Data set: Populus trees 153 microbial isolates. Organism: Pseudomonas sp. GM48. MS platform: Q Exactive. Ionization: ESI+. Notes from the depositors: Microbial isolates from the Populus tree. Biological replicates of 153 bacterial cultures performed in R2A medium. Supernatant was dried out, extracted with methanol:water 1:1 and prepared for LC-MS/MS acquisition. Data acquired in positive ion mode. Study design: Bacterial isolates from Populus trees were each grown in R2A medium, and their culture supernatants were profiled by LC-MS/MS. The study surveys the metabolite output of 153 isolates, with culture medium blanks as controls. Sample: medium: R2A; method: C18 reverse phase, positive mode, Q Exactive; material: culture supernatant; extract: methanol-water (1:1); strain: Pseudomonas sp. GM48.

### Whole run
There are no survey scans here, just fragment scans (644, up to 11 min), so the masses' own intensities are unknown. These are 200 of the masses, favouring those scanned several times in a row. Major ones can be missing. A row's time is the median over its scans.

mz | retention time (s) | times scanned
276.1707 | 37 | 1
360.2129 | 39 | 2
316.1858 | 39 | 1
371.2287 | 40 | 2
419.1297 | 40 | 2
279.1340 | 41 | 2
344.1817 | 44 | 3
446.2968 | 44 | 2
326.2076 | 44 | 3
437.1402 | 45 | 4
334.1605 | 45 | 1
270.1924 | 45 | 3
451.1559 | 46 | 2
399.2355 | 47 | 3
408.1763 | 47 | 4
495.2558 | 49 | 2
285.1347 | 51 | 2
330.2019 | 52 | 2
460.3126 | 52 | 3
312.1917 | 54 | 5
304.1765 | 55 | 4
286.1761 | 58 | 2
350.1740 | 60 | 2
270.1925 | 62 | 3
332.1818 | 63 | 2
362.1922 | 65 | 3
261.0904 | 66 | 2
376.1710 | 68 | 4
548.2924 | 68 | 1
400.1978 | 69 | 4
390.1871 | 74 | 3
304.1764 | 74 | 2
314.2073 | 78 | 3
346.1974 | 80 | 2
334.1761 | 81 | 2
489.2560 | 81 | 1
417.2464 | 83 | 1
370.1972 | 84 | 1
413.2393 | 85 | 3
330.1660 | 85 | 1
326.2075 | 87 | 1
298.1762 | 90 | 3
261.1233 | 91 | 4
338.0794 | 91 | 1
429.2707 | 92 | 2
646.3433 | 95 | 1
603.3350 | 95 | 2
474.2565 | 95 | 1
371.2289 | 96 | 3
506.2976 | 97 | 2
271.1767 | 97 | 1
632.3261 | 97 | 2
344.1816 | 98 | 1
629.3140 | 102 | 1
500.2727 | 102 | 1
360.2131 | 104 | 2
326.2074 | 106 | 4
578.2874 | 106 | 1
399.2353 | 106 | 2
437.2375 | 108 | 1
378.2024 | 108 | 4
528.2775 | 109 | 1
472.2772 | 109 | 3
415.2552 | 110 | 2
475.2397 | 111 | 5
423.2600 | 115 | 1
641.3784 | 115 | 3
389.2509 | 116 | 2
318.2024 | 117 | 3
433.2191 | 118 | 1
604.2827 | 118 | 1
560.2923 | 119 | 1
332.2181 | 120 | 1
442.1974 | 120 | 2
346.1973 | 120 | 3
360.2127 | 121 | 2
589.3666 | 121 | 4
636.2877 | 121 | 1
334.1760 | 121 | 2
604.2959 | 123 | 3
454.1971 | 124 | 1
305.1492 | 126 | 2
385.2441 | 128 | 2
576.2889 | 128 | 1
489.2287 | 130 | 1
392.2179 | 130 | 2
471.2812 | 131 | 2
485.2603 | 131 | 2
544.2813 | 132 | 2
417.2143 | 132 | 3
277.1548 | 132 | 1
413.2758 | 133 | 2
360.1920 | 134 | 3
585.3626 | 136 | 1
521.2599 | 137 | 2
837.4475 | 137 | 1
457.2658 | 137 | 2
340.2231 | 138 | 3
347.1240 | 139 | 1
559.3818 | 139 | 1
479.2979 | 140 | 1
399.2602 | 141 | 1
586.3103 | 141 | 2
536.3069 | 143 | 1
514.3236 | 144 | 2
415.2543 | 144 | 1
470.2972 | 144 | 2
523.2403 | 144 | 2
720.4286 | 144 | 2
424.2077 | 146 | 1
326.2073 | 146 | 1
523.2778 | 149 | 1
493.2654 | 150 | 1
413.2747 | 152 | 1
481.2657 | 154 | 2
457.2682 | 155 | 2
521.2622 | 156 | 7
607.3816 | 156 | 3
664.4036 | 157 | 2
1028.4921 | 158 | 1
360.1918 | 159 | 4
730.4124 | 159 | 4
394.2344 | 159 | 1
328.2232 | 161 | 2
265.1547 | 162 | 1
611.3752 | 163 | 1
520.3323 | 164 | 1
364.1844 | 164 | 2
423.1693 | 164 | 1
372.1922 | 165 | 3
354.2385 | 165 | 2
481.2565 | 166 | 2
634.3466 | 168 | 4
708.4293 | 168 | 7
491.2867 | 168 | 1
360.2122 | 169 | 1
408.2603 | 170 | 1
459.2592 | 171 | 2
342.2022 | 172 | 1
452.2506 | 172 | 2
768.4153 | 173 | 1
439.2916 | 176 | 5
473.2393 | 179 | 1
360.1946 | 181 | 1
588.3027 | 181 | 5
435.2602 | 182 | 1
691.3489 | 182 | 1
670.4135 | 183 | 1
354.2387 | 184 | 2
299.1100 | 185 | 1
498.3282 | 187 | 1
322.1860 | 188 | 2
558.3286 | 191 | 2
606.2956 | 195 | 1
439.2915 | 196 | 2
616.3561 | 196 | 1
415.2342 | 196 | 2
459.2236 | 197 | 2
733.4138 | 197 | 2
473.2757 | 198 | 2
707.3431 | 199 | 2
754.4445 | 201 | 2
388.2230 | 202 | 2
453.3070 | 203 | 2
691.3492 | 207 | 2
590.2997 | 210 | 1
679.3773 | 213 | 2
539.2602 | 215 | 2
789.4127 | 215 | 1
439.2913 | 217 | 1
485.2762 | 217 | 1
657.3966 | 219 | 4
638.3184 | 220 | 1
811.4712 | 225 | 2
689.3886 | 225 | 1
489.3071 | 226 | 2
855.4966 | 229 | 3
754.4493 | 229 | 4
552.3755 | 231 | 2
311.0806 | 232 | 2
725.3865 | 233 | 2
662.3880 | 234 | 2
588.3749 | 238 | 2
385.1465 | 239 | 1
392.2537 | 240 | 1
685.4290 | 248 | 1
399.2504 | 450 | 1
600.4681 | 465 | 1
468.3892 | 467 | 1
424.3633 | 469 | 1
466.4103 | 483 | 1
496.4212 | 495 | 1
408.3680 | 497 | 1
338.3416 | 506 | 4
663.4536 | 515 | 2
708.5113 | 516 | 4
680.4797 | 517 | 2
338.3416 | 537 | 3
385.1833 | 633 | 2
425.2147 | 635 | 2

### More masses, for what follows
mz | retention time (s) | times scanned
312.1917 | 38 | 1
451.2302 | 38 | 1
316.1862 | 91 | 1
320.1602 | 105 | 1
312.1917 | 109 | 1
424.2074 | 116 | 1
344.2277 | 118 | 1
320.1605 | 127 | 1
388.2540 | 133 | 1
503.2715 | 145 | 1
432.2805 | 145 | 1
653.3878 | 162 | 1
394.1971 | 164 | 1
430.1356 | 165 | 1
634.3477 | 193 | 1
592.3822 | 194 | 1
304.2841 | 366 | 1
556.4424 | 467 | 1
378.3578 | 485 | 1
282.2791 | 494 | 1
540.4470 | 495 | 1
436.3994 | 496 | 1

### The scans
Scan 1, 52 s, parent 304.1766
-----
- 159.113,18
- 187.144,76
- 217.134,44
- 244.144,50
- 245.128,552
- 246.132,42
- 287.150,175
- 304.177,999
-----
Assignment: [M+H]+ of C15H21N5O2; a weak lead is N=C(N)NCCCC1NC(=O)C(Cc2ccccc2)NC1=O or something close to it. (p = 0.65).
Peak formulas, by exact mass: 187.144: C9H19N2O2+; 217.134: C13H17N2O+ (loss of C2H5N3O); 244.144: C14H18N3O+ (loss of CH4N2O); 245.128: C14H17N2O2+ (loss of CH5N3); 287.150: C15H19N4O2+ (loss of NH3); 304.177: C15H22N5O2+ (precursor)

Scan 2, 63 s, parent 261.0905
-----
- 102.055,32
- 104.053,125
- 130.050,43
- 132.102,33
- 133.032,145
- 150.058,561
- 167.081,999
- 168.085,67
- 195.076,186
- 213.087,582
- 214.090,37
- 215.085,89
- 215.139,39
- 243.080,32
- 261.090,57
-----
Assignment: Putatively PyroGlu-Met (C10H16N2O4S, [M+H]+): CSCCC(NC(=O)C1CCC(=O)N1)C(=O)O.
Peak formulas, by exact mass: 102.055: C4H8NO2+; 104.053: C4H10NS+; 130.050: C5H8NO3+; 132.102: C6H14NO2+; 133.032: C5H9O2S+ (*C(CCSC)C(=O)O); 150.058: C5H12NO2S+ (*NC(CCSC)C(=O)O); 167.081: C8H11N2O2+ (loss of C2H6O2S); 195.076: C9H11N2O3+; 213.087: C9H13N2O4+ (loss of CH4S); 215.085: C9H15N2O2S+ (loss of CH2O2); 243.080: C10H15N2O3S+ (loss of H2O); 261.090: C10H17N2O4S+ (precursor)

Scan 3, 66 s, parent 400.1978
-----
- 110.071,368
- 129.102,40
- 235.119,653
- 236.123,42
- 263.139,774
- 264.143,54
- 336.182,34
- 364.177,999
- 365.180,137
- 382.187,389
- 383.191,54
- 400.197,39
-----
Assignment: [M+H]+ of C20H25N5O4; a weak lead is NC(Cc1cnc[nH]1)C(=O)N1CCCC1C(=O)NC(Cc1ccccc1)C(=O)O or something close to it. (p = 0.63).
Peak formulas, by exact mass: 110.071: C5H8N3+; 235.119: C11H15N4O2+; 263.139: C14H19N2O3+; 364.177: C20H22N5O2+ (loss of 2 H2O); 382.187: C20H24N5O3+ (loss of H2O); 400.197: C20H26N5O4+ (precursor)

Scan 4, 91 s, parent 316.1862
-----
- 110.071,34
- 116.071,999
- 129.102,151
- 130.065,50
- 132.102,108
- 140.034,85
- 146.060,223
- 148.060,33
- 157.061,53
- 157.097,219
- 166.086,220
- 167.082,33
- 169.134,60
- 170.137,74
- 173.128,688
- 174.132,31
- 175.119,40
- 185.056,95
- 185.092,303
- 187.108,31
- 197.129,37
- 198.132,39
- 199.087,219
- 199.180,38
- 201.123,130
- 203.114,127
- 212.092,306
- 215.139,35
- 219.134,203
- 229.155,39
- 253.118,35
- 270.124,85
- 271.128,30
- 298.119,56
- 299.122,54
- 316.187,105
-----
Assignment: [M+H]+ of C14H25N3O5; a weak lead is Leu-Ser-Pro, CC(C)CC(N)C(=O)NC(CO)C(=O)N1CCCC1C(=O)O or something close to it. (p = 0.51). Class: Carboxylic acids and derivatives.
Peak formulas, by exact mass: 116.071: C5H10NO2+; 130.065: C9H8N+; 132.102: C6H14NO2+; 140.034: C6H6NO3+; 146.060: C9H8NO+; 157.061: C6H9N2O3+; 157.097: C7H13N2O2+; 166.086: C9H12NO2+; 169.134: C9H17N2O+; 173.128: C8H17N2O2+; 185.056: C7H9N2O4+; 185.092: C8H13N2O3+; 199.087: C12H11N2O+; 201.123: C9H17N2O3+; 212.092: C10H14NO4+; 219.134: C9H19N2O4+ (loss of C5H7NO); 316.187: C14H26N3O5+ (precursor)

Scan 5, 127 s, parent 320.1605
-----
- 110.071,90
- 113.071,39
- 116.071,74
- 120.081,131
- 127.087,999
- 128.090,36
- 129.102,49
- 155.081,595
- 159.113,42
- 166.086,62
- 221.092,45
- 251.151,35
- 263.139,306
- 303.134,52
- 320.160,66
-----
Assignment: Likely Gly-Pro-Phe, NCC(=O)N1CCCC1C(=O)NC(Cc1ccccc1)C(=O)O or a close isomer (C16H21N3O4, [M+H]+). (p = 0.73). Class: Polypeptides.
Peak formulas, by exact mass: 110.071: C5H8N3+; 116.071: C5H10NO2+; 127.087: C6H11N2O+; 155.081: C7H11N2O2+; 159.113: C7H15N2O2+; 166.086: C9H12NO2+; 221.092: C11H13N2O3+ (loss of C5H9NO); 263.139: C14H19N2O3+ (loss of C2H3NO); 303.134: C16H19N2O4+ (loss of NH3); 320.160: C16H22N3O4+ (precursor)

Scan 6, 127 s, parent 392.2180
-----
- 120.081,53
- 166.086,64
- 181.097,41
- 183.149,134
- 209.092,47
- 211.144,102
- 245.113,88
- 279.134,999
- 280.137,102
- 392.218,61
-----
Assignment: [M+H]+ of C20H29N3O5; a weak lead is Ile-Pro-Tyr, CCC(C)C(N)C(=O)N1CCCC1C(=O)NC(Cc1ccc(O)cc1)C(=O)O or something close to it. (p = 0.52). Class: Carboxylic acids and derivatives.
Ranked candidates for C20H29N3O5 [M+H]+: 16% Ile-Pro-Tyr, CCC(C)C(N)C(=O)N1CCCC1C(=O)NC(Cc1ccc(O)cc1)C(=O)O; 11% Leu-Pro-Tyr, CC(C)CC(N)C(=O)N1CCCC1C(=O)NC(Cc1ccc(O)cc1)C(=O)O; 73% something else
Peak formulas, by exact mass: 166.086: C9H12NO2+; 181.097: C9H13N2O2+; 183.149: C10H19N2O+; 209.092: C10H13N2O3+; 211.144: C11H19N2O2+; 245.113: C10H17N2O5+; 279.134: C14H19N2O4+; 392.218: C20H30N3O5+ (precursor)

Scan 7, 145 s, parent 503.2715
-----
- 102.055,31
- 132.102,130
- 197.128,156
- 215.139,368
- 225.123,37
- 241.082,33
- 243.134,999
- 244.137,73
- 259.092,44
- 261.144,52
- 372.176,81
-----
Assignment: [M+H]+ of C22H38N4O9; a weak lead is CC(C)CC(N)C(=O)NC(CCC(=O)O)C(=O)NC(CCC(=O)O)C(=O)NC(CC(C)C)C(=O)O or something close to it. (p = 0.51). Class: Polypeptides.
Ranked candidates for C22H38N4O9 [M+H]+: 16% CC(C)CC(N)C(=O)NC(CCC(=O)O)C(=O)NC(CCC(=O)O)C(=O)NC(CC(C)C)C(=O)O; 84% something else
Peak formulas, by exact mass: 132.102: C6H14NO2+; 197.128: C10H17N2O2+; 215.139: C10H19N2O3+; 243.134: C11H19N2O4+; 259.092: C10H15N2O6+; 261.144: C11H21N2O5+; 372.176: C16H26N3O7+

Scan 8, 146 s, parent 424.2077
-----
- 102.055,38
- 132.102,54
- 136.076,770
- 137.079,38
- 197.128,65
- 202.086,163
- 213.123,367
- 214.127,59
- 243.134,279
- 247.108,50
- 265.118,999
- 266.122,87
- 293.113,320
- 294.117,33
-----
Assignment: [M+H]+ of C20H29N3O7; a weak lead is Tyr-Leu-Glu, CC(C)CC(NC(=O)C(N)Cc1ccc(O)cc1)C(=O)NC(CCC(=O)O)C(=O)O or something close to it. (p = 0.51).
Peak formulas, by exact mass: 132.102: C6H14NO2+; 136.076: C8H10NO+; 197.128: C10H17N2O2+; 202.086: C12H12NO2+; 213.123: C10H17N2O3+; 243.134: C11H19N2O4+; 247.108: C13H15N2O3+; 265.118: C13H17N2O4+; 293.113: C14H17N2O5+

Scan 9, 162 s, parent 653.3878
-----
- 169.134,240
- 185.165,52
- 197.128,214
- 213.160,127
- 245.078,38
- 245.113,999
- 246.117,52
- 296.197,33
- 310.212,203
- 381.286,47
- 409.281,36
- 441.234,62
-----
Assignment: [M+H]+ of C31H52N6O9; a weak lead is CC(C)CC(NC(=O)C(N)C(C)C)C(=O)N1CCCC1C(=O)NC(C(=O)N1CCCC1C(=O)NC(CCC(=O)O)C(=O)O)C(C)C or something close to it. (p = 0.57).
Peak formulas, by exact mass: 169.134: C9H17N2O+; 185.165: C10H21N2O+; 197.128: C10H17N2O2+; 213.160: C11H21N2O2+; 245.113: C10H17N2O5+; 310.212: C16H28N3O3+; 441.234: C20H33N4O7+

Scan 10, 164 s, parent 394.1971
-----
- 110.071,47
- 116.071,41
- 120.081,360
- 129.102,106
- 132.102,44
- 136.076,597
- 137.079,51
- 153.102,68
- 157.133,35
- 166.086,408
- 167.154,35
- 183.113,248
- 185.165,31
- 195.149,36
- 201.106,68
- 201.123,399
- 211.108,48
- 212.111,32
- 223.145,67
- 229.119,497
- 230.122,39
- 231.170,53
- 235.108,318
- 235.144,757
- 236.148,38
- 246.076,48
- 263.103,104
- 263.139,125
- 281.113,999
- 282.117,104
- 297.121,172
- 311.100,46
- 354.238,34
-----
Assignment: [M+H]+ of C19H27N3O6; a weak lead is Leu-Asp-Phe, CC(C)CC(N)C(=O)NC(CC(=O)O)C(=O)NC(Cc1ccccc1)C(=O)O or something close to it. (p = 0.50).
Peak formulas, by exact mass: 110.071: C5H8N3+; 116.071: C5H10NO2+; 132.102: C6H14NO2+; 136.076: C8H10NO+; 153.102: C8H13N2O+; 166.086: C9H12NO2+; 183.113: C9H15N2O2+; 201.123: C9H17N2O3+; 211.108: C10H15N2O3+; 223.145: C12H19N2O2+; 229.119: C10H17N2O4+; 231.170: C11H23N2O3+; 235.108: C12H15N2O3+; 235.144: C13H19N2O2+; 246.076: C13H12NO4+; 263.103: C13H15N2O4+; 263.139: C14H19N2O3+; 281.113: C13H17N2O5+; 297.121: C14H19NO6+•

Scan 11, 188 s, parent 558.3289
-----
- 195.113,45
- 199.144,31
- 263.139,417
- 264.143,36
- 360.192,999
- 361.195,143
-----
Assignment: Likely CC(C)C(N)C(=O)NC(C(=O)N1CCCC1C(=O)N1CCCC1C(=O)NC(Cc1ccccc1)C(=O)O)C(C)C or a close isomer (C29H43N5O6, [M+H]+). (p = 0.78). Class: Polypeptides.
Peak formulas, by exact mass: 195.113: C10H15N2O2+; 263.139: C14H19N2O3+; 360.192: C19H26N3O4+

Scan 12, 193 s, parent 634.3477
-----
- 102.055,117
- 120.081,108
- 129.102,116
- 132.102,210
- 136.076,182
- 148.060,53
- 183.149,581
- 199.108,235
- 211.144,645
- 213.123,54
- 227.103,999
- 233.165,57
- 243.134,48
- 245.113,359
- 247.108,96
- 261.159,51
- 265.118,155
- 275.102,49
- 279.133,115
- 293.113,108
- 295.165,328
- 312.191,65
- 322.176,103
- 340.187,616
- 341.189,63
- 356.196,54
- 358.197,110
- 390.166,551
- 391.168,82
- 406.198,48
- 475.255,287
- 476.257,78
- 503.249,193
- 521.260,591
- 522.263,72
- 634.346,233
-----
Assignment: [M+H]+ of C31H47N5O9; a weak lead is CCC(C)C(NC(=O)C(Cc1ccc(O)cc1)NC(=O)C(CC(C)C)NC(=O)C1CCCN1C(=O)C(N)CCC(=O)O)C(=O)O or something close to it. (p = 0.51). Class: Polypeptides.
Peak formulas, by exact mass: 102.055: C4H8NO2+; 132.102: C6H14NO2+; 136.076: C8H10NO+; 148.060: C5H10NO4+; 183.149: C10H19N2O+; 199.108: C9H15N2O3+; 211.144: C11H19N2O2+; 213.123: C10H17N2O3+; 227.103: C10H15N2O4+; 233.165: C14H21N2O+; 243.134: C11H19N2O4+; 245.113: C10H17N2O5+; 247.108: C13H15N2O3+; 261.159: C15H21N2O2+; 265.118: C13H17N2O4+; 275.102: C14H15N2O4+; 293.113: C14H17N2O5+; 295.165: C15H23N2O4+; 312.191: C15H26N3O4+; 322.176: C16H24N3O4+; 340.187: C16H26N3O5+; 356.196: C20H26N3O3+; 358.197: C16H28N3O6+; 390.166: C19H24N3O6+; 406.198: C20H28N3O6+; 475.255: C24H35N4O6+; 503.249: C25H35N4O7+; 521.260: C25H37N4O8+; 634.346: C31H48N5O9+ (precursor)

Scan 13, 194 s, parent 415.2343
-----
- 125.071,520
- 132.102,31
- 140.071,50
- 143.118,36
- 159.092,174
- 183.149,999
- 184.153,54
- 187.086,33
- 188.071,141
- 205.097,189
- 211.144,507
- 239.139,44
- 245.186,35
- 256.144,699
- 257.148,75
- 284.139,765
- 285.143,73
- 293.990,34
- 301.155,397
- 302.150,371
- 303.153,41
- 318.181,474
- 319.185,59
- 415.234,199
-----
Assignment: [M+H]+ of C22H30N4O4; a weak lead is CCC(C)C(NC(=O)C(Cc1c[nH]c2ccccc12)NC(=O)C1CCCN1)C(=O)O or something close to it. (p = 0.51). Class: Carboxylic acids and derivatives.
Peak formulas, by exact mass: 125.071: C6H9N2O+; 140.071: C7H10NO2+; 159.092: C10H11N2+; 183.149: C10H19N2O+; 188.071: C11H10NO2+; 205.097: C11H13N2O2+; 211.144: C11H19N2O2+; 239.139: C12H19N2O3+; 256.144: C15H18N3O+; 284.139: C16H18N3O2+; 301.155: C17H21N2O3+; 302.150: C16H20N3O3+; 318.181: C17H24N3O3+ (loss of C5H7NO); 415.234: C22H31N4O4+ (precursor)

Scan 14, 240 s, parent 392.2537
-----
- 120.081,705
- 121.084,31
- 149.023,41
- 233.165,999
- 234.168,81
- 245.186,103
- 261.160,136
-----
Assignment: [M+H]+ of C21H33N3O4; a weak lead is Phe-Leu-Leu, CC(C)CC(NC(=O)C(CC(C)C)NC(=O)C(N)Cc1ccccc1)C(=O)O or something close to it. (p = 0.53). Class: Polypeptides.
Ranked candidates for C21H33N3O4 [M+H]+: 34% Phe-Leu-Leu, CC(C)CC(NC(=O)C(CC(C)C)NC(=O)C(N)Cc1ccccc1)C(=O)O; 14% Phe-Leu-Ile, CCC(C)C(NC(=O)C(CC(C)C)NC(=O)C(N)Cc1ccccc1)C(=O)O; 8% Phe-Ile-Leu, CCC(C)C(NC(=O)C(N)Cc1ccccc1)C(=O)NC(CC(C)C)C(=O)O; 5% Phe-Ile-Ile, CCC(C)C(NC(=O)C(NC(=O)C(N)Cc1ccccc1)C(C)CC)C(=O)O; 39% something else
Peak formulas, by exact mass: 149.023: C8H5O3+; 233.165: C14H21N2O+; 245.186: C12H25N2O3+; 261.160: C15H21N2O2+

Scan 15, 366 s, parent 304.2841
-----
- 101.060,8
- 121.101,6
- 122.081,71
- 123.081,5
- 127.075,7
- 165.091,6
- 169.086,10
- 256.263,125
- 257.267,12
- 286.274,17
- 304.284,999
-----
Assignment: [M+H]+ of C17H37NO3; a weak lead is N,N-bis(2-hydroxyethyl)tridecan-1-amine oxide, CCCCCCCCCCCCC[N+]([O-])(CCO)CCO or something close to it. (p = 0.67). Class: Organonitrogen compounds.
Peak formulas, by exact mass: 101.060: C5H9O2+; 121.101: C9H13+; 122.081: C4H12NO3+; 123.081: C8H11O+; 127.075: C7H11O2+; 256.263: C16H34NO+ (loss of CH4O2); 286.274: C17H36NO2+ (loss of H2O); 304.284: C17H38NO3+ (precursor)

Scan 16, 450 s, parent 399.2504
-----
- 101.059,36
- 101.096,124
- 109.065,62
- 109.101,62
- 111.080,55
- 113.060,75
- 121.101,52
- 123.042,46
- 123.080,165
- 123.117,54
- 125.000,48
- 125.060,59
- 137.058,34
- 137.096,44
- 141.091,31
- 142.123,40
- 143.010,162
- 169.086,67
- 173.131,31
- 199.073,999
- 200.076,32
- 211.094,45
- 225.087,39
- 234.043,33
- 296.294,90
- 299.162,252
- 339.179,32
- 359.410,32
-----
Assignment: [M+H]+ of C18H39O7P: Tri(butoxyethyl)phosphate, CCCCOCCOP(=O)(OCCOCCCC)OCCOCCCC. (p = 0.90).
Ranked candidates for C18H39O7P [M+H]+: 90% Tri(butoxyethyl)phosphate, CCCCOCCOP(=O)(OCCOCCCC)OCCOCCCC; 10% something else
Peak formulas, by exact mass: 101.096: C6H13O+ (*CCOCCCC); 109.065: C7H9O+; 109.101: C8H13+; 111.080: C7H11O+; 113.060: C6H9O2+; 121.101: C9H13+; 123.080: C8H11O+; 123.117: C9H15+; 125.000: C2H6O4P+; 125.060: C7H9O2+; 137.096: C9H13O+; 143.010: C2H8O5P+; 169.086: C9H13O3+; 199.073: C6H16O5P+; 299.162: C12H28O6P+ (*OP(=O)(OCCOCCCC)OCCOCCCC)

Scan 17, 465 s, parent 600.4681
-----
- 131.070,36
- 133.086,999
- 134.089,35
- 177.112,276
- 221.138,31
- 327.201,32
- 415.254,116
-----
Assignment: Likely Polidocanol, CCCCCCCCCCCCOCCOCCOCCOCCOCCOCCOCCOCCOCCO or a close isomer (C30H62O10, [M+NH4]+). (p = 0.76). Class: Organooxygen compounds.
Peak formulas, by exact mass: 133.086: C6H13O3+; 177.112: C8H17O4+; 415.254: C18H39O10+

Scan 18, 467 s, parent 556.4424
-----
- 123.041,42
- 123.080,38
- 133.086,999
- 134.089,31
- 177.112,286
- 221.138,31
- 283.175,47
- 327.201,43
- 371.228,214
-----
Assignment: [M+NH4]+ of C28H58O9; a weak lead is Octaethylene glycol monododecyl ether, CCCCCCCCCCCCOCCOCCOCCOCCOCCOCCOCCOCCO or something close to it. (p = 0.68). Class: Organooxygen compounds.
Peak formulas, by exact mass: 133.086: C6H13O3+; 177.112: C8H17O4+; 283.175: C12H27O7+; 327.201: C14H31O8+; 371.228: C16H35O9+

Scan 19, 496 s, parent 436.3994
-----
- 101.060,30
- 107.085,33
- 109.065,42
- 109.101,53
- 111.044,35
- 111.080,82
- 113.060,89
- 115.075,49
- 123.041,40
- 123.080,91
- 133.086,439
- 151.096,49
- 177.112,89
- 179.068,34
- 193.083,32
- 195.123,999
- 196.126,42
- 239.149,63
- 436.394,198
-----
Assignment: [M+NH4]+ of C24H50O5; a weak lead is 2-[2-[2-(2-hexadecoxyethoxy)ethoxy]ethoxy]ethanol, CCCCCCCCCCCCCCCCOCCOCCOCCOCCO or something close to it. (p = 0.68). Class: Organooxygen compounds.
Peak formulas, by exact mass: 109.065: C7H9O+; 109.101: C8H13+; 111.080: C7H11O+; 113.060: C6H9O2+; 115.075: C6H11O2+; 123.080: C8H11O+; 151.096: C6H15O4+; 195.123: C8H19O5+

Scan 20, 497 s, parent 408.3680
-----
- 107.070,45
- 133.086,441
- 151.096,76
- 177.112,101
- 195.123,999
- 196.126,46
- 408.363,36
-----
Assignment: [M+NH4]+ of C22H46O5; a weak lead is 2-[2-[2-(2-tetradecoxyethoxy)ethoxy]ethoxy]ethanol, CCCCCCCCCCCCCCOCCOCCOCCOCCO or something close to it. (p = 0.69). Class: Organooxygen compounds.
Peak formulas, by exact mass: 107.070: C4H11O3+; 151.096: C6H15O4+; 195.123: C8H19O5+

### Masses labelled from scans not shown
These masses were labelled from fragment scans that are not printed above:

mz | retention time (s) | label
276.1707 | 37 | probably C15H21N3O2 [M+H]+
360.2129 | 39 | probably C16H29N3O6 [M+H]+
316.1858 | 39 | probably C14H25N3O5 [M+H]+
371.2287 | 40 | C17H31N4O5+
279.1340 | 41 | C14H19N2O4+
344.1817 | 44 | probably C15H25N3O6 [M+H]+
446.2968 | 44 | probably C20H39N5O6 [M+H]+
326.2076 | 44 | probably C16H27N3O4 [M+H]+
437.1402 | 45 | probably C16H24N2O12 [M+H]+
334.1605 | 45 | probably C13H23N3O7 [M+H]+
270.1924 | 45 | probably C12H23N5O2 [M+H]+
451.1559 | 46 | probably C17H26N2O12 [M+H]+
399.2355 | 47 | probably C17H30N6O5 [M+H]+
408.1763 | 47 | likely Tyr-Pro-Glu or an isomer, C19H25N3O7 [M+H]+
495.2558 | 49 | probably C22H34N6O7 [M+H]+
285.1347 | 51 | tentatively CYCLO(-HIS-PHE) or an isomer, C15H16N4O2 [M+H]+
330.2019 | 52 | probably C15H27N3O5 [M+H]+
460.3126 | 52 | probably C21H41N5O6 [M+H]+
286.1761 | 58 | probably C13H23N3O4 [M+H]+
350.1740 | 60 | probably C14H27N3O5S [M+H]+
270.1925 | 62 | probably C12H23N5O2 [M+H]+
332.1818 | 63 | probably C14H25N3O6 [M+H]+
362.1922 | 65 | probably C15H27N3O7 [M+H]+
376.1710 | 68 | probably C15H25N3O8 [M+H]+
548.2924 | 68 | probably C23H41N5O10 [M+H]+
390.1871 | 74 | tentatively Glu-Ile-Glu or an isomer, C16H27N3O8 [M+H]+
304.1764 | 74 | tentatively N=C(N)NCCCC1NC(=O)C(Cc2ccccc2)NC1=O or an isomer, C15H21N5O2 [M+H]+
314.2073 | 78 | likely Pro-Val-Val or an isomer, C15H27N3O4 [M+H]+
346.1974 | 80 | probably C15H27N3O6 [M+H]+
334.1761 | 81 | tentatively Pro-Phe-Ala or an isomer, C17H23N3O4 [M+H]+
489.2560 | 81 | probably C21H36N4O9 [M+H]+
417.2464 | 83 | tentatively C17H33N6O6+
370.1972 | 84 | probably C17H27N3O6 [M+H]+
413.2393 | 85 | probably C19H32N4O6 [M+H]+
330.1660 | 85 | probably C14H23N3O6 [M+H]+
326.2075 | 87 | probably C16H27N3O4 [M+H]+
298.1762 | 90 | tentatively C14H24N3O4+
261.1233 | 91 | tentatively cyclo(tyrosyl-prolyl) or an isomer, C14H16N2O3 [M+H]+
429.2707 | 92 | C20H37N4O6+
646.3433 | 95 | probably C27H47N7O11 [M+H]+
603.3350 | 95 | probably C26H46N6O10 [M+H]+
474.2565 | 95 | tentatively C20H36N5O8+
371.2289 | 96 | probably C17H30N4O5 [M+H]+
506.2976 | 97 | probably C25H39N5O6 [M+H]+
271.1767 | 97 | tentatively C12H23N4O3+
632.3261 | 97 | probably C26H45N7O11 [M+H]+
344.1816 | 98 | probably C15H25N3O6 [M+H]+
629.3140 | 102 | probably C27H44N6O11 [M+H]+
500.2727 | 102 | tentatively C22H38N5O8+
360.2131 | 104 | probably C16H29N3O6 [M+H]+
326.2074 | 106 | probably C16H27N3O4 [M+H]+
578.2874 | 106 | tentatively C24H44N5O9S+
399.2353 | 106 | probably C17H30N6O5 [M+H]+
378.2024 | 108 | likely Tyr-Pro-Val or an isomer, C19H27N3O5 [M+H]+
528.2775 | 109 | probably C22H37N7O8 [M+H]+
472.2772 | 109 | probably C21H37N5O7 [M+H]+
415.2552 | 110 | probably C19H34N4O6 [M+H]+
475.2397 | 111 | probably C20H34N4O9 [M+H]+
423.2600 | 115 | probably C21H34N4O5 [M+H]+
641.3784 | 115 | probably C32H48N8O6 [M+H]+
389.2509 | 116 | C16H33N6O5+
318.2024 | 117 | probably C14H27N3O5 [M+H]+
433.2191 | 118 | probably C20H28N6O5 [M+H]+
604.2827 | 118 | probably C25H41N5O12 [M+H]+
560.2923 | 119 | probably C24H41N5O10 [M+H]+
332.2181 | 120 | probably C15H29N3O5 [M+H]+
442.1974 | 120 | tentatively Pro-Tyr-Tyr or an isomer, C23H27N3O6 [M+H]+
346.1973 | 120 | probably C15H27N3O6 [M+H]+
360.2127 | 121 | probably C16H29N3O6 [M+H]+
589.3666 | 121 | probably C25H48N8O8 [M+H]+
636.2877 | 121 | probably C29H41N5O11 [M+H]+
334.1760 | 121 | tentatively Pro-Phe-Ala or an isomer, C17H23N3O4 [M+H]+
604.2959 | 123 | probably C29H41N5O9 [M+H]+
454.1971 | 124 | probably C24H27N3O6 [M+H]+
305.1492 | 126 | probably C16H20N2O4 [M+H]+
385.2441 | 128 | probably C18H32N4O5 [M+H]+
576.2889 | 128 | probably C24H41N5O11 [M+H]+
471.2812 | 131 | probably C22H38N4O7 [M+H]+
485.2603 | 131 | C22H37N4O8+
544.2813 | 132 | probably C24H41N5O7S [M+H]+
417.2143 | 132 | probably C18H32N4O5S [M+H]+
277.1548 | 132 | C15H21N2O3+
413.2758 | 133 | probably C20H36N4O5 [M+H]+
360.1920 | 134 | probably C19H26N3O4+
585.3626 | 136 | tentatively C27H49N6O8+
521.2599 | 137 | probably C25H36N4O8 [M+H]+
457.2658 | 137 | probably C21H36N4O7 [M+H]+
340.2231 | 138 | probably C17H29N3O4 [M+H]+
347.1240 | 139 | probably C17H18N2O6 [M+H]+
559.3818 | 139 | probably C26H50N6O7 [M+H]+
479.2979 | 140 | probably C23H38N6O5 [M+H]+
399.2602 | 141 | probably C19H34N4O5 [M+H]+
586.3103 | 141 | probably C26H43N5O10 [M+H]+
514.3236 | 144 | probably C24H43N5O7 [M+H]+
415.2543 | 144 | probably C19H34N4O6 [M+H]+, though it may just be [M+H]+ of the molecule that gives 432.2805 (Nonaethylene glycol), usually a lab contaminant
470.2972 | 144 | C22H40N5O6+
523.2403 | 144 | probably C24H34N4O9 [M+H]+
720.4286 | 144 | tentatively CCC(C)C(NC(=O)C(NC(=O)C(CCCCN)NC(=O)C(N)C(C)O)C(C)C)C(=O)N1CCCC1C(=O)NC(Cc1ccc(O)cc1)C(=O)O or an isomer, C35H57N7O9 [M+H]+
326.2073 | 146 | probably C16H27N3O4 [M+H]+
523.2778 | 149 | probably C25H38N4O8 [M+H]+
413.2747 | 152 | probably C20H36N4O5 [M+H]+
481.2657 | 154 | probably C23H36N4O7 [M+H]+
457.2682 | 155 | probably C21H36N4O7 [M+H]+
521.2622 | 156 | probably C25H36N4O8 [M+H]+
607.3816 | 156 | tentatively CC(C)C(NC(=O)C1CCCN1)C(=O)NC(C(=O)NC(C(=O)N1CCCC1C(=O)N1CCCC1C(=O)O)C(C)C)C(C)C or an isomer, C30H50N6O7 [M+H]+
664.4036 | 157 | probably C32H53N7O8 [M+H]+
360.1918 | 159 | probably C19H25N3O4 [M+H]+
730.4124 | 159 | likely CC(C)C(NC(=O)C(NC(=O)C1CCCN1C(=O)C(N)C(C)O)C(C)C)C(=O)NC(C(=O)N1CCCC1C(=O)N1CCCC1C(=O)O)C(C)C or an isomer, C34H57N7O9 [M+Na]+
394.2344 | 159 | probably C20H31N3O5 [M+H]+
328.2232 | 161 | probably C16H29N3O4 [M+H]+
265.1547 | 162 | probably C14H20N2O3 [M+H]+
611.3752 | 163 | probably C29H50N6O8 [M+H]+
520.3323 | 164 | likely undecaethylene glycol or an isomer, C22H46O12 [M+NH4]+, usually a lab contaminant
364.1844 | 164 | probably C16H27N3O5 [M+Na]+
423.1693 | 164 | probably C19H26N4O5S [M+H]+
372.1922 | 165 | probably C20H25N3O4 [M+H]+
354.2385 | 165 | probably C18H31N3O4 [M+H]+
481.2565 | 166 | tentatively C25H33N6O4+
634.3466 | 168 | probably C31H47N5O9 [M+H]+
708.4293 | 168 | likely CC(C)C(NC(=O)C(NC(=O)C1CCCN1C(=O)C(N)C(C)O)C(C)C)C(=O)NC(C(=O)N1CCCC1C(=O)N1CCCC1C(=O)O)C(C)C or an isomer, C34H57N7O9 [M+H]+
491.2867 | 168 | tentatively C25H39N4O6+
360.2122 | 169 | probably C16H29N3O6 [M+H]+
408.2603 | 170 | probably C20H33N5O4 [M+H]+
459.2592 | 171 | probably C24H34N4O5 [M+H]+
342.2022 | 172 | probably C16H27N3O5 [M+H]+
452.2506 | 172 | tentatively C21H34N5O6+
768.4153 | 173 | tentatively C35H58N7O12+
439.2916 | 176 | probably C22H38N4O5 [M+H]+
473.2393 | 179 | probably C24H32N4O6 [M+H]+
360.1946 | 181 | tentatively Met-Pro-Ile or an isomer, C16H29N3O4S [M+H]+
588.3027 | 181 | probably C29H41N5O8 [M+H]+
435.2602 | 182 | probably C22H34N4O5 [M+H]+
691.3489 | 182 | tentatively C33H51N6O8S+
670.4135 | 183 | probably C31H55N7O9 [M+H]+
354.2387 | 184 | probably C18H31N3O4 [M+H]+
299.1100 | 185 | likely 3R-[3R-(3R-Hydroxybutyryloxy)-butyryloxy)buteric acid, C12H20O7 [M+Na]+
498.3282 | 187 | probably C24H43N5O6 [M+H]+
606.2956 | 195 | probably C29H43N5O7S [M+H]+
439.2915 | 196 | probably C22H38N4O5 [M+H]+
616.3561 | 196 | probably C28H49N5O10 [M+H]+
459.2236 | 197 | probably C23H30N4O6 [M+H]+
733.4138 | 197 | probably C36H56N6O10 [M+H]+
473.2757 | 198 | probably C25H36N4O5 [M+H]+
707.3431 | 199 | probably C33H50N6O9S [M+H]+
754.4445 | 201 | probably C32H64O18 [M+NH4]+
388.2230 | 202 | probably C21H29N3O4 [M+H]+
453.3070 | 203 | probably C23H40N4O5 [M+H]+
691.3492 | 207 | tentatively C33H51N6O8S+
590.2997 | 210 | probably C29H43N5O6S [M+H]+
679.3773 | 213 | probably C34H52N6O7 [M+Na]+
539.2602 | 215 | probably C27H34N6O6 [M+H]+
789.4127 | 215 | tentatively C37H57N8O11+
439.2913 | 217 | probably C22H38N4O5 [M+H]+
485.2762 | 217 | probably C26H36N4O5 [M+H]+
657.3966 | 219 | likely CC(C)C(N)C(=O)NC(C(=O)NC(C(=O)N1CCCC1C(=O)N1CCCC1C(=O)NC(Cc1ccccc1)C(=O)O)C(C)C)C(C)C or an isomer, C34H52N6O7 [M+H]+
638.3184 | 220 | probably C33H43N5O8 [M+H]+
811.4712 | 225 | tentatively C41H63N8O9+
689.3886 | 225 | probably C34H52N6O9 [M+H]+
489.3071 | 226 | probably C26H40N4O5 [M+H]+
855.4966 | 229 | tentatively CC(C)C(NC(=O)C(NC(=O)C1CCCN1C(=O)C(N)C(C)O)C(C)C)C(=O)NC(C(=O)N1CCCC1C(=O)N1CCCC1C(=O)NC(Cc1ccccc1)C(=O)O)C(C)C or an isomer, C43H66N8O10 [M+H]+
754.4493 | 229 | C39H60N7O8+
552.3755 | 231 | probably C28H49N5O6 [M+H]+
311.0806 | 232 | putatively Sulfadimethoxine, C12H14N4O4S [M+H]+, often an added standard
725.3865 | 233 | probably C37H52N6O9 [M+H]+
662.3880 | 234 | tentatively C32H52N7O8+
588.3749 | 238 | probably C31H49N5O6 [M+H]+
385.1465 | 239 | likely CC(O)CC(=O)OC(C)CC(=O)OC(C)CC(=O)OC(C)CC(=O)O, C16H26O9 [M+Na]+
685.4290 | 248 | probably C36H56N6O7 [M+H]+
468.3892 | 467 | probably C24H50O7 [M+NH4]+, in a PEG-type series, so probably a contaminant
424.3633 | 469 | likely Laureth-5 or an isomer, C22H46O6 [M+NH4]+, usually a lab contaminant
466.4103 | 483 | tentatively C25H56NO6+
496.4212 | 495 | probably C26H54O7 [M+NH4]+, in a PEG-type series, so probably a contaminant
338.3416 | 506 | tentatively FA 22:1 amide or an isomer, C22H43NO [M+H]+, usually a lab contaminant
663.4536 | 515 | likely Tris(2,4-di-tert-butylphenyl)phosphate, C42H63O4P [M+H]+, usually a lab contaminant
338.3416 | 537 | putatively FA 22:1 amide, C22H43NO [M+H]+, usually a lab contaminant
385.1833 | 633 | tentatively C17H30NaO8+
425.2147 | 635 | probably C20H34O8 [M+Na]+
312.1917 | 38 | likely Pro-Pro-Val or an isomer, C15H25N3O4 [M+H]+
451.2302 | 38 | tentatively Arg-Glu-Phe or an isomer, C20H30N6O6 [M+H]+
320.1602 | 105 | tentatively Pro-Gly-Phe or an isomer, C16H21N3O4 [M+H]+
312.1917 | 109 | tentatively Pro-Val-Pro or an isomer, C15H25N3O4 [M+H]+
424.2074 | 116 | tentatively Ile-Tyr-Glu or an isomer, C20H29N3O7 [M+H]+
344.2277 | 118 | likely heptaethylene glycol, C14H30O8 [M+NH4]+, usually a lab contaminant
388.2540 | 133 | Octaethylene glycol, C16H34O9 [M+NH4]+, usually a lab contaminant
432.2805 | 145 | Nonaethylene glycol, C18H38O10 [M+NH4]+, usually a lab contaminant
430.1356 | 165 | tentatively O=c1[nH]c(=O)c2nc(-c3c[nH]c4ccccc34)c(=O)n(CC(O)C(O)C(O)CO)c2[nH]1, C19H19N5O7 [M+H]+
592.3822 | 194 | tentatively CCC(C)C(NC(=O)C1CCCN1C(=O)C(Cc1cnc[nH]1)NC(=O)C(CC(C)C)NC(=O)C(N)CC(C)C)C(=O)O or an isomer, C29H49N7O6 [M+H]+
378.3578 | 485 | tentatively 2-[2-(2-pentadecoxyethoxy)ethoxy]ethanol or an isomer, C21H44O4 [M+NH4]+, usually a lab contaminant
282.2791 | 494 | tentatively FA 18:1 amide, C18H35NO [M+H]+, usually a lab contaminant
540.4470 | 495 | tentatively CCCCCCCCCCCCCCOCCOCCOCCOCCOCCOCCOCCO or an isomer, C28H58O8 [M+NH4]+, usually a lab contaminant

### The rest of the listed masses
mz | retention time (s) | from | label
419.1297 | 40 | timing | probably [M+H-H2O]+ of the molecule that gives 437.1402 (C16H24N2O12)
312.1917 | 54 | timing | probably [M+H-H2O]+ of the molecule that gives 330.2019 (C15H27N3O5)
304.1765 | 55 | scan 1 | tentatively N=C(N)NCCCC1NC(=O)C(Cc2ccccc2)NC1=O or an isomer, C15H21N5O2 [M+H]+
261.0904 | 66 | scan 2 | putatively PyroGlu-Met, C10H16N2O4S [M+H]+
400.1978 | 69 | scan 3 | tentatively NC(Cc1cnc[nH]1)C(=O)N1CCCC1C(=O)NC(Cc1ccccc1)C(=O)O or an isomer, C20H25N5O4 [M+H]+
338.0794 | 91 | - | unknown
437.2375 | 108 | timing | probably [M+Na]+ of the molecule that gives 415.2552 (C19H34N4O6)
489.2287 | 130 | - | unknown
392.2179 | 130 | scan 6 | tentatively Ile-Pro-Tyr or an isomer, C20H29N3O5 [M+H]+
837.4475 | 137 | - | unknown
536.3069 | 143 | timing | probably [M+Na]+ of the molecule that gives 514.3236 (C24H43N5O7)
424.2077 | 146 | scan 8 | tentatively Tyr-Leu-Glu or an isomer, C20H29N3O7 [M+H]+
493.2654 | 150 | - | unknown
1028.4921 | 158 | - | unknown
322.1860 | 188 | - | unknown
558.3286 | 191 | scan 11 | likely CC(C)C(N)C(=O)NC(C(=O)N1CCCC1C(=O)N1CCCC1C(=O)NC(Cc1ccccc1)C(=O)O)C(C)C or an isomer, C29H43N5O6 [M+H]+
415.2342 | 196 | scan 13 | tentatively CCC(C)C(NC(=O)C(Cc1c[nH]c2ccccc12)NC(=O)C1CCCN1)C(=O)O or an isomer, C22H30N4O4 [M+H]+
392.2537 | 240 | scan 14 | tentatively Phe-Leu-Leu or an isomer, C21H33N3O4 [M+H]+
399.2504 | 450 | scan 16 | Tri(butoxyethyl)phosphate, C18H39O7P [M+H]+, usually a lab contaminant
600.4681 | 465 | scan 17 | likely Polidocanol or an isomer, C30H62O10 [M+NH4]+, usually a lab contaminant
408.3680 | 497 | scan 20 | tentatively 2-[2-[2-(2-tetradecoxyethoxy)ethoxy]ethoxy]ethanol or an isomer, C22H46O5 [M+NH4]+, usually a lab contaminant
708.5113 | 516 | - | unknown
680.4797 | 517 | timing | probably [M+NH4]+ of the molecule that gives 663.4536 (likely Tris(2,4-di-tert-butylphenyl)phosphate), usually a lab contaminant
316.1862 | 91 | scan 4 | tentatively Leu-Ser-Pro or an isomer, C14H25N3O5 [M+H]+
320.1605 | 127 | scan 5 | likely Gly-Pro-Phe or an isomer, C16H21N3O4 [M+H]+
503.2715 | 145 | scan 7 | tentatively CC(C)CC(N)C(=O)NC(CCC(=O)O)C(=O)NC(CCC(=O)O)C(=O)NC(CC(C)C)C(=O)O or an isomer, C22H38N4O9 [M+H]+
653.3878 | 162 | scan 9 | tentatively CC(C)CC(NC(=O)C(N)C(C)C)C(=O)N1CCCC1C(=O)NC(C(=O)N1CCCC1C(=O)NC(CCC(=O)O)C(=O)O)C(C)C or an isomer, C31H52N6O9 [M+H]+
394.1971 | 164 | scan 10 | tentatively Leu-Asp-Phe or an isomer, C19H27N3O6 [M+H]+
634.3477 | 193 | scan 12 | tentatively CCC(C)C(NC(=O)C(Cc1ccc(O)cc1)NC(=O)C(CC(C)C)NC(=O)C1CCCN1C(=O)C(N)CCC(=O)O)C(=O)O or an isomer, C31H47N5O9 [M+H]+
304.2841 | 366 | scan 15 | tentatively N,N-bis(2-hydroxyethyl)tridecan-1-amine oxide or an isomer, C17H37NO3 [M+H]+, usually a lab contaminant
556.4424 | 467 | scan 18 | tentatively Octaethylene glycol monododecyl ether or an isomer, C28H58O9 [M+NH4]+, usually a lab contaminant
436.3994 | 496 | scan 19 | tentatively 2-[2-[2-(2-hexadecoxyethoxy)ethoxy]ethoxy]ethanol or an isomer, C24H50O5 [M+NH4]+, usually a lab contaminant

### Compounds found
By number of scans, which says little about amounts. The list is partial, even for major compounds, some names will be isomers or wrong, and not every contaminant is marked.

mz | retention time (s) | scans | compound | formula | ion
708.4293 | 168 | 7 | likely CC(C)C(NC(=O)C(NC(=O)C1CCCN1C(=O)C(N)C(C)O)C(C)C)C(=O)NC(C(=O)N1CCCC1C(=O)N1CCCC1C(=O)O)C(C)C or an isomer | C34H57N7O9 | [M+H]+
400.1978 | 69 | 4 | tentatively NC(Cc1cnc[nH]1)C(=O)N1CCCC1C(=O)NC(Cc1ccccc1)C(=O)O or an isomer | C20H25N5O4 | [M+H]+
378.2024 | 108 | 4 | likely Tyr-Pro-Val or an isomer | C19H27N3O5 | [M+H]+
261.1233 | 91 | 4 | tentatively cyclo(tyrosyl-prolyl) or an isomer | C14H16N2O3 | [M+H]+
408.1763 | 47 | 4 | likely Tyr-Pro-Glu or an isomer | C19H25N3O7 | [M+H]+
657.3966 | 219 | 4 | likely CC(C)C(N)C(=O)NC(C(=O)NC(C(=O)N1CCCC1C(=O)N1CCCC1C(=O)NC(Cc1ccccc1)C(=O)O)C(C)C)C(C)C or an isomer | C34H52N6O7 | [M+H]+
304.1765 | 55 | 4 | tentatively N=C(N)NCCCC1NC(=O)C(Cc2ccccc2)NC1=O or an isomer | C15H21N5O2 | [M+H]+
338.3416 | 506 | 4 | tentatively FA 22:1 amide or an isomer, usually a lab contaminant | C22H43NO | [M+H]+
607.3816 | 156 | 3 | tentatively CC(C)C(NC(=O)C1CCCN1)C(=O)NC(C(=O)NC(C(=O)N1CCCC1C(=O)N1CCCC1C(=O)O)C(C)C)C(C)C or an isomer | C30H50N6O7 | [M+H]+
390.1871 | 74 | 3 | tentatively Glu-Ile-Glu or an isomer | C16H27N3O8 | [M+H]+
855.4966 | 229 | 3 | tentatively CC(C)C(NC(=O)C(NC(=O)C1CCCN1C(=O)C(N)C(C)O)C(C)C)C(=O)NC(C(=O)N1CCCC1C(=O)N1CCCC1C(=O)NC(Cc1ccccc1)C(=O)O)C(C)C or an isomer | C43H66N8O10 | [M+H]+
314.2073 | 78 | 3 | likely Pro-Val-Val or an isomer | C15H27N3O4 | [M+H]+
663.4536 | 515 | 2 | likely Tris(2,4-di-tert-butylphenyl)phosphate, usually a lab contaminant | C42H63O4P | [M+H]+
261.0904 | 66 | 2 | putatively PyroGlu-Met | C10H16N2O4S | [M+H]+
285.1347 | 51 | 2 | tentatively CYCLO(-HIS-PHE) or an isomer | C15H16N4O2 | [M+H]+
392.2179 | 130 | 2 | tentatively Ile-Pro-Tyr or an isomer | C20H29N3O5 | [M+H]+
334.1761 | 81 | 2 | tentatively Pro-Phe-Ala or an isomer | C17H23N3O4 | [M+H]+
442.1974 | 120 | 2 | tentatively Pro-Tyr-Tyr or an isomer | C23H27N3O6 | [M+H]+
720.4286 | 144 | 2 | tentatively CCC(C)C(NC(=O)C(NC(=O)C(CCCCN)NC(=O)C(N)C(C)O)C(C)C)C(=O)N1CCCC1C(=O)NC(Cc1ccc(O)cc1)C(=O)O or an isomer | C35H57N7O9 | [M+H]+
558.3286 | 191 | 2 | likely CC(C)C(N)C(=O)NC(C(=O)N1CCCC1C(=O)N1CCCC1C(=O)NC(Cc1ccccc1)C(=O)O)C(C)C or an isomer | C29H43N5O6 | [M+H]+
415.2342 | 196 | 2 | tentatively CCC(C)C(NC(=O)C(Cc1c[nH]c2ccccc12)NC(=O)C1CCCN1)C(=O)O or an isomer | C22H30N4O4 | [M+H]+
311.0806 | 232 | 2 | putatively Sulfadimethoxine, often an added standard | C12H14N4O4S | [M+H]+
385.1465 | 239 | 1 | likely CC(O)CC(=O)OC(C)CC(=O)OC(C)CC(=O)OC(C)CC(=O)O | C16H26O9 | [M+Na]+
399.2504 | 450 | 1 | Tri(butoxyethyl)phosphate, usually a lab contaminant | C18H39O7P | [M+H]+
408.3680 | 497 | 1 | tentatively 2-[2-[2-(2-tetradecoxyethoxy)ethoxy]ethoxy]ethanol or an isomer, usually a lab contaminant | C22H46O5 | [M+NH4]+
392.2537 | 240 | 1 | tentatively Phe-Leu-Leu or an isomer | C21H33N3O4 | [M+H]+
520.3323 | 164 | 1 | likely undecaethylene glycol or an isomer, usually a lab contaminant | C22H46O12 | [M+NH4]+
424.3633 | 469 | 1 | likely Laureth-5 or an isomer, usually a lab contaminant | C22H46O6 | [M+NH4]+
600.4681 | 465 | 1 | likely Polidocanol or an isomer, usually a lab contaminant | C30H62O10 | [M+NH4]+
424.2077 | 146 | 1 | tentatively Tyr-Leu-Glu or an isomer | C20H29N3O7 | [M+H]+
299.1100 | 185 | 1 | likely 3R-[3R-(3R-Hydroxybutyryloxy)-butyryloxy)buteric acid | C12H20O7 | [M+Na]+
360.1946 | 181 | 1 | tentatively Met-Pro-Ile or an isomer | C16H29N3O4S | [M+H]+
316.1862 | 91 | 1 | tentatively Leu-Ser-Pro or an isomer | C14H25N3O5 | [M+H]+
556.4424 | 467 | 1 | tentatively Octaethylene glycol monododecyl ether or an isomer, usually a lab contaminant | C28H58O9 | [M+NH4]+
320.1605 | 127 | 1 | likely Gly-Pro-Phe or an isomer | C16H21N3O4 | [M+H]+
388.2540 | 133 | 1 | Octaethylene glycol, usually a lab contaminant | C16H34O9 | [M+NH4]+
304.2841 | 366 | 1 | tentatively N,N-bis(2-hydroxyethyl)tridecan-1-amine oxide or an isomer, usually a lab contaminant | C17H37NO3 | [M+H]+
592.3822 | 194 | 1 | tentatively CCC(C)C(NC(=O)C1CCCN1C(=O)C(Cc1cnc[nH]1)NC(=O)C(CC(C)C)NC(=O)C(N)CC(C)C)C(=O)O or an isomer | C29H49N7O6 | [M+H]+
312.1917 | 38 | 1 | likely Pro-Pro-Val or an isomer | C15H25N3O4 | [M+H]+
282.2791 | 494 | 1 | tentatively FA 18:1 amide, usually a lab contaminant | C18H35NO | [M+H]+
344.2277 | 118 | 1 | likely heptaethylene glycol, usually a lab contaminant | C14H30O8 | [M+NH4]+
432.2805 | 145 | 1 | Nonaethylene glycol, usually a lab contaminant | C18H38O10 | [M+NH4]+
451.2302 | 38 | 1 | tentatively Arg-Glu-Phe or an isomer | C20H30N6O6 | [M+H]+
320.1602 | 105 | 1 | tentatively Pro-Gly-Phe or an isomer | C16H21N3O4 | [M+H]+
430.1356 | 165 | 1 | tentatively O=c1[nH]c(=O)c2nc(-c3c[nH]c4ccccc34)c(=O)n(CC(O)C(O)C(O)CO)c2[nH]1 | C19H19N5O7 | [M+H]+
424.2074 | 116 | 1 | tentatively Ile-Tyr-Glu or an isomer | C20H29N3O7 | [M+H]+
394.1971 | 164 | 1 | tentatively Leu-Asp-Phe or an isomer | C19H27N3O6 | [M+H]+
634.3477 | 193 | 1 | tentatively CCC(C)C(NC(=O)C(Cc1ccc(O)cc1)NC(=O)C(CC(C)C)NC(=O)C1CCCN1C(=O)C(N)CCC(=O)O)C(=O)O or an isomer | C31H47N5O9 | [M+H]+
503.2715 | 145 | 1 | tentatively CC(C)CC(N)C(=O)NC(CCC(=O)O)C(=O)NC(CCC(=O)O)C(=O)NC(CC(C)C)C(=O)O or an isomer | C22H38N4O9 | [M+H]+
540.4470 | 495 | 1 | tentatively CCCCCCCCCCCCCCOCCOCCOCCOCCOCCOCCOCCO or an isomer, usually a lab contaminant | C28H58O8 | [M+NH4]+
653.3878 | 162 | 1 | tentatively CC(C)CC(NC(=O)C(N)C(C)C)C(=O)N1CCCC1C(=O)NC(C(=O)N1CCCC1C(=O)NC(CCC(=O)O)C(=O)O)C(C)C or an isomer | C31H52N6O9 | [M+H]+
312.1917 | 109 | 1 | tentatively Pro-Val-Pro or an isomer | C15H25N3O4 | [M+H]+
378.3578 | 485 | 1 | tentatively 2-[2-(2-pentadecoxyethoxy)ethoxy]ethanol or an isomer, usually a lab contaminant | C21H44O4 | [M+NH4]+
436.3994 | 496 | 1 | tentatively 2-[2-[2-(2-hexadecoxyethoxy)ethoxy]ethoxy]ethanol or an isomer, usually a lab contaminant | C24H50O5 | [M+NH4]+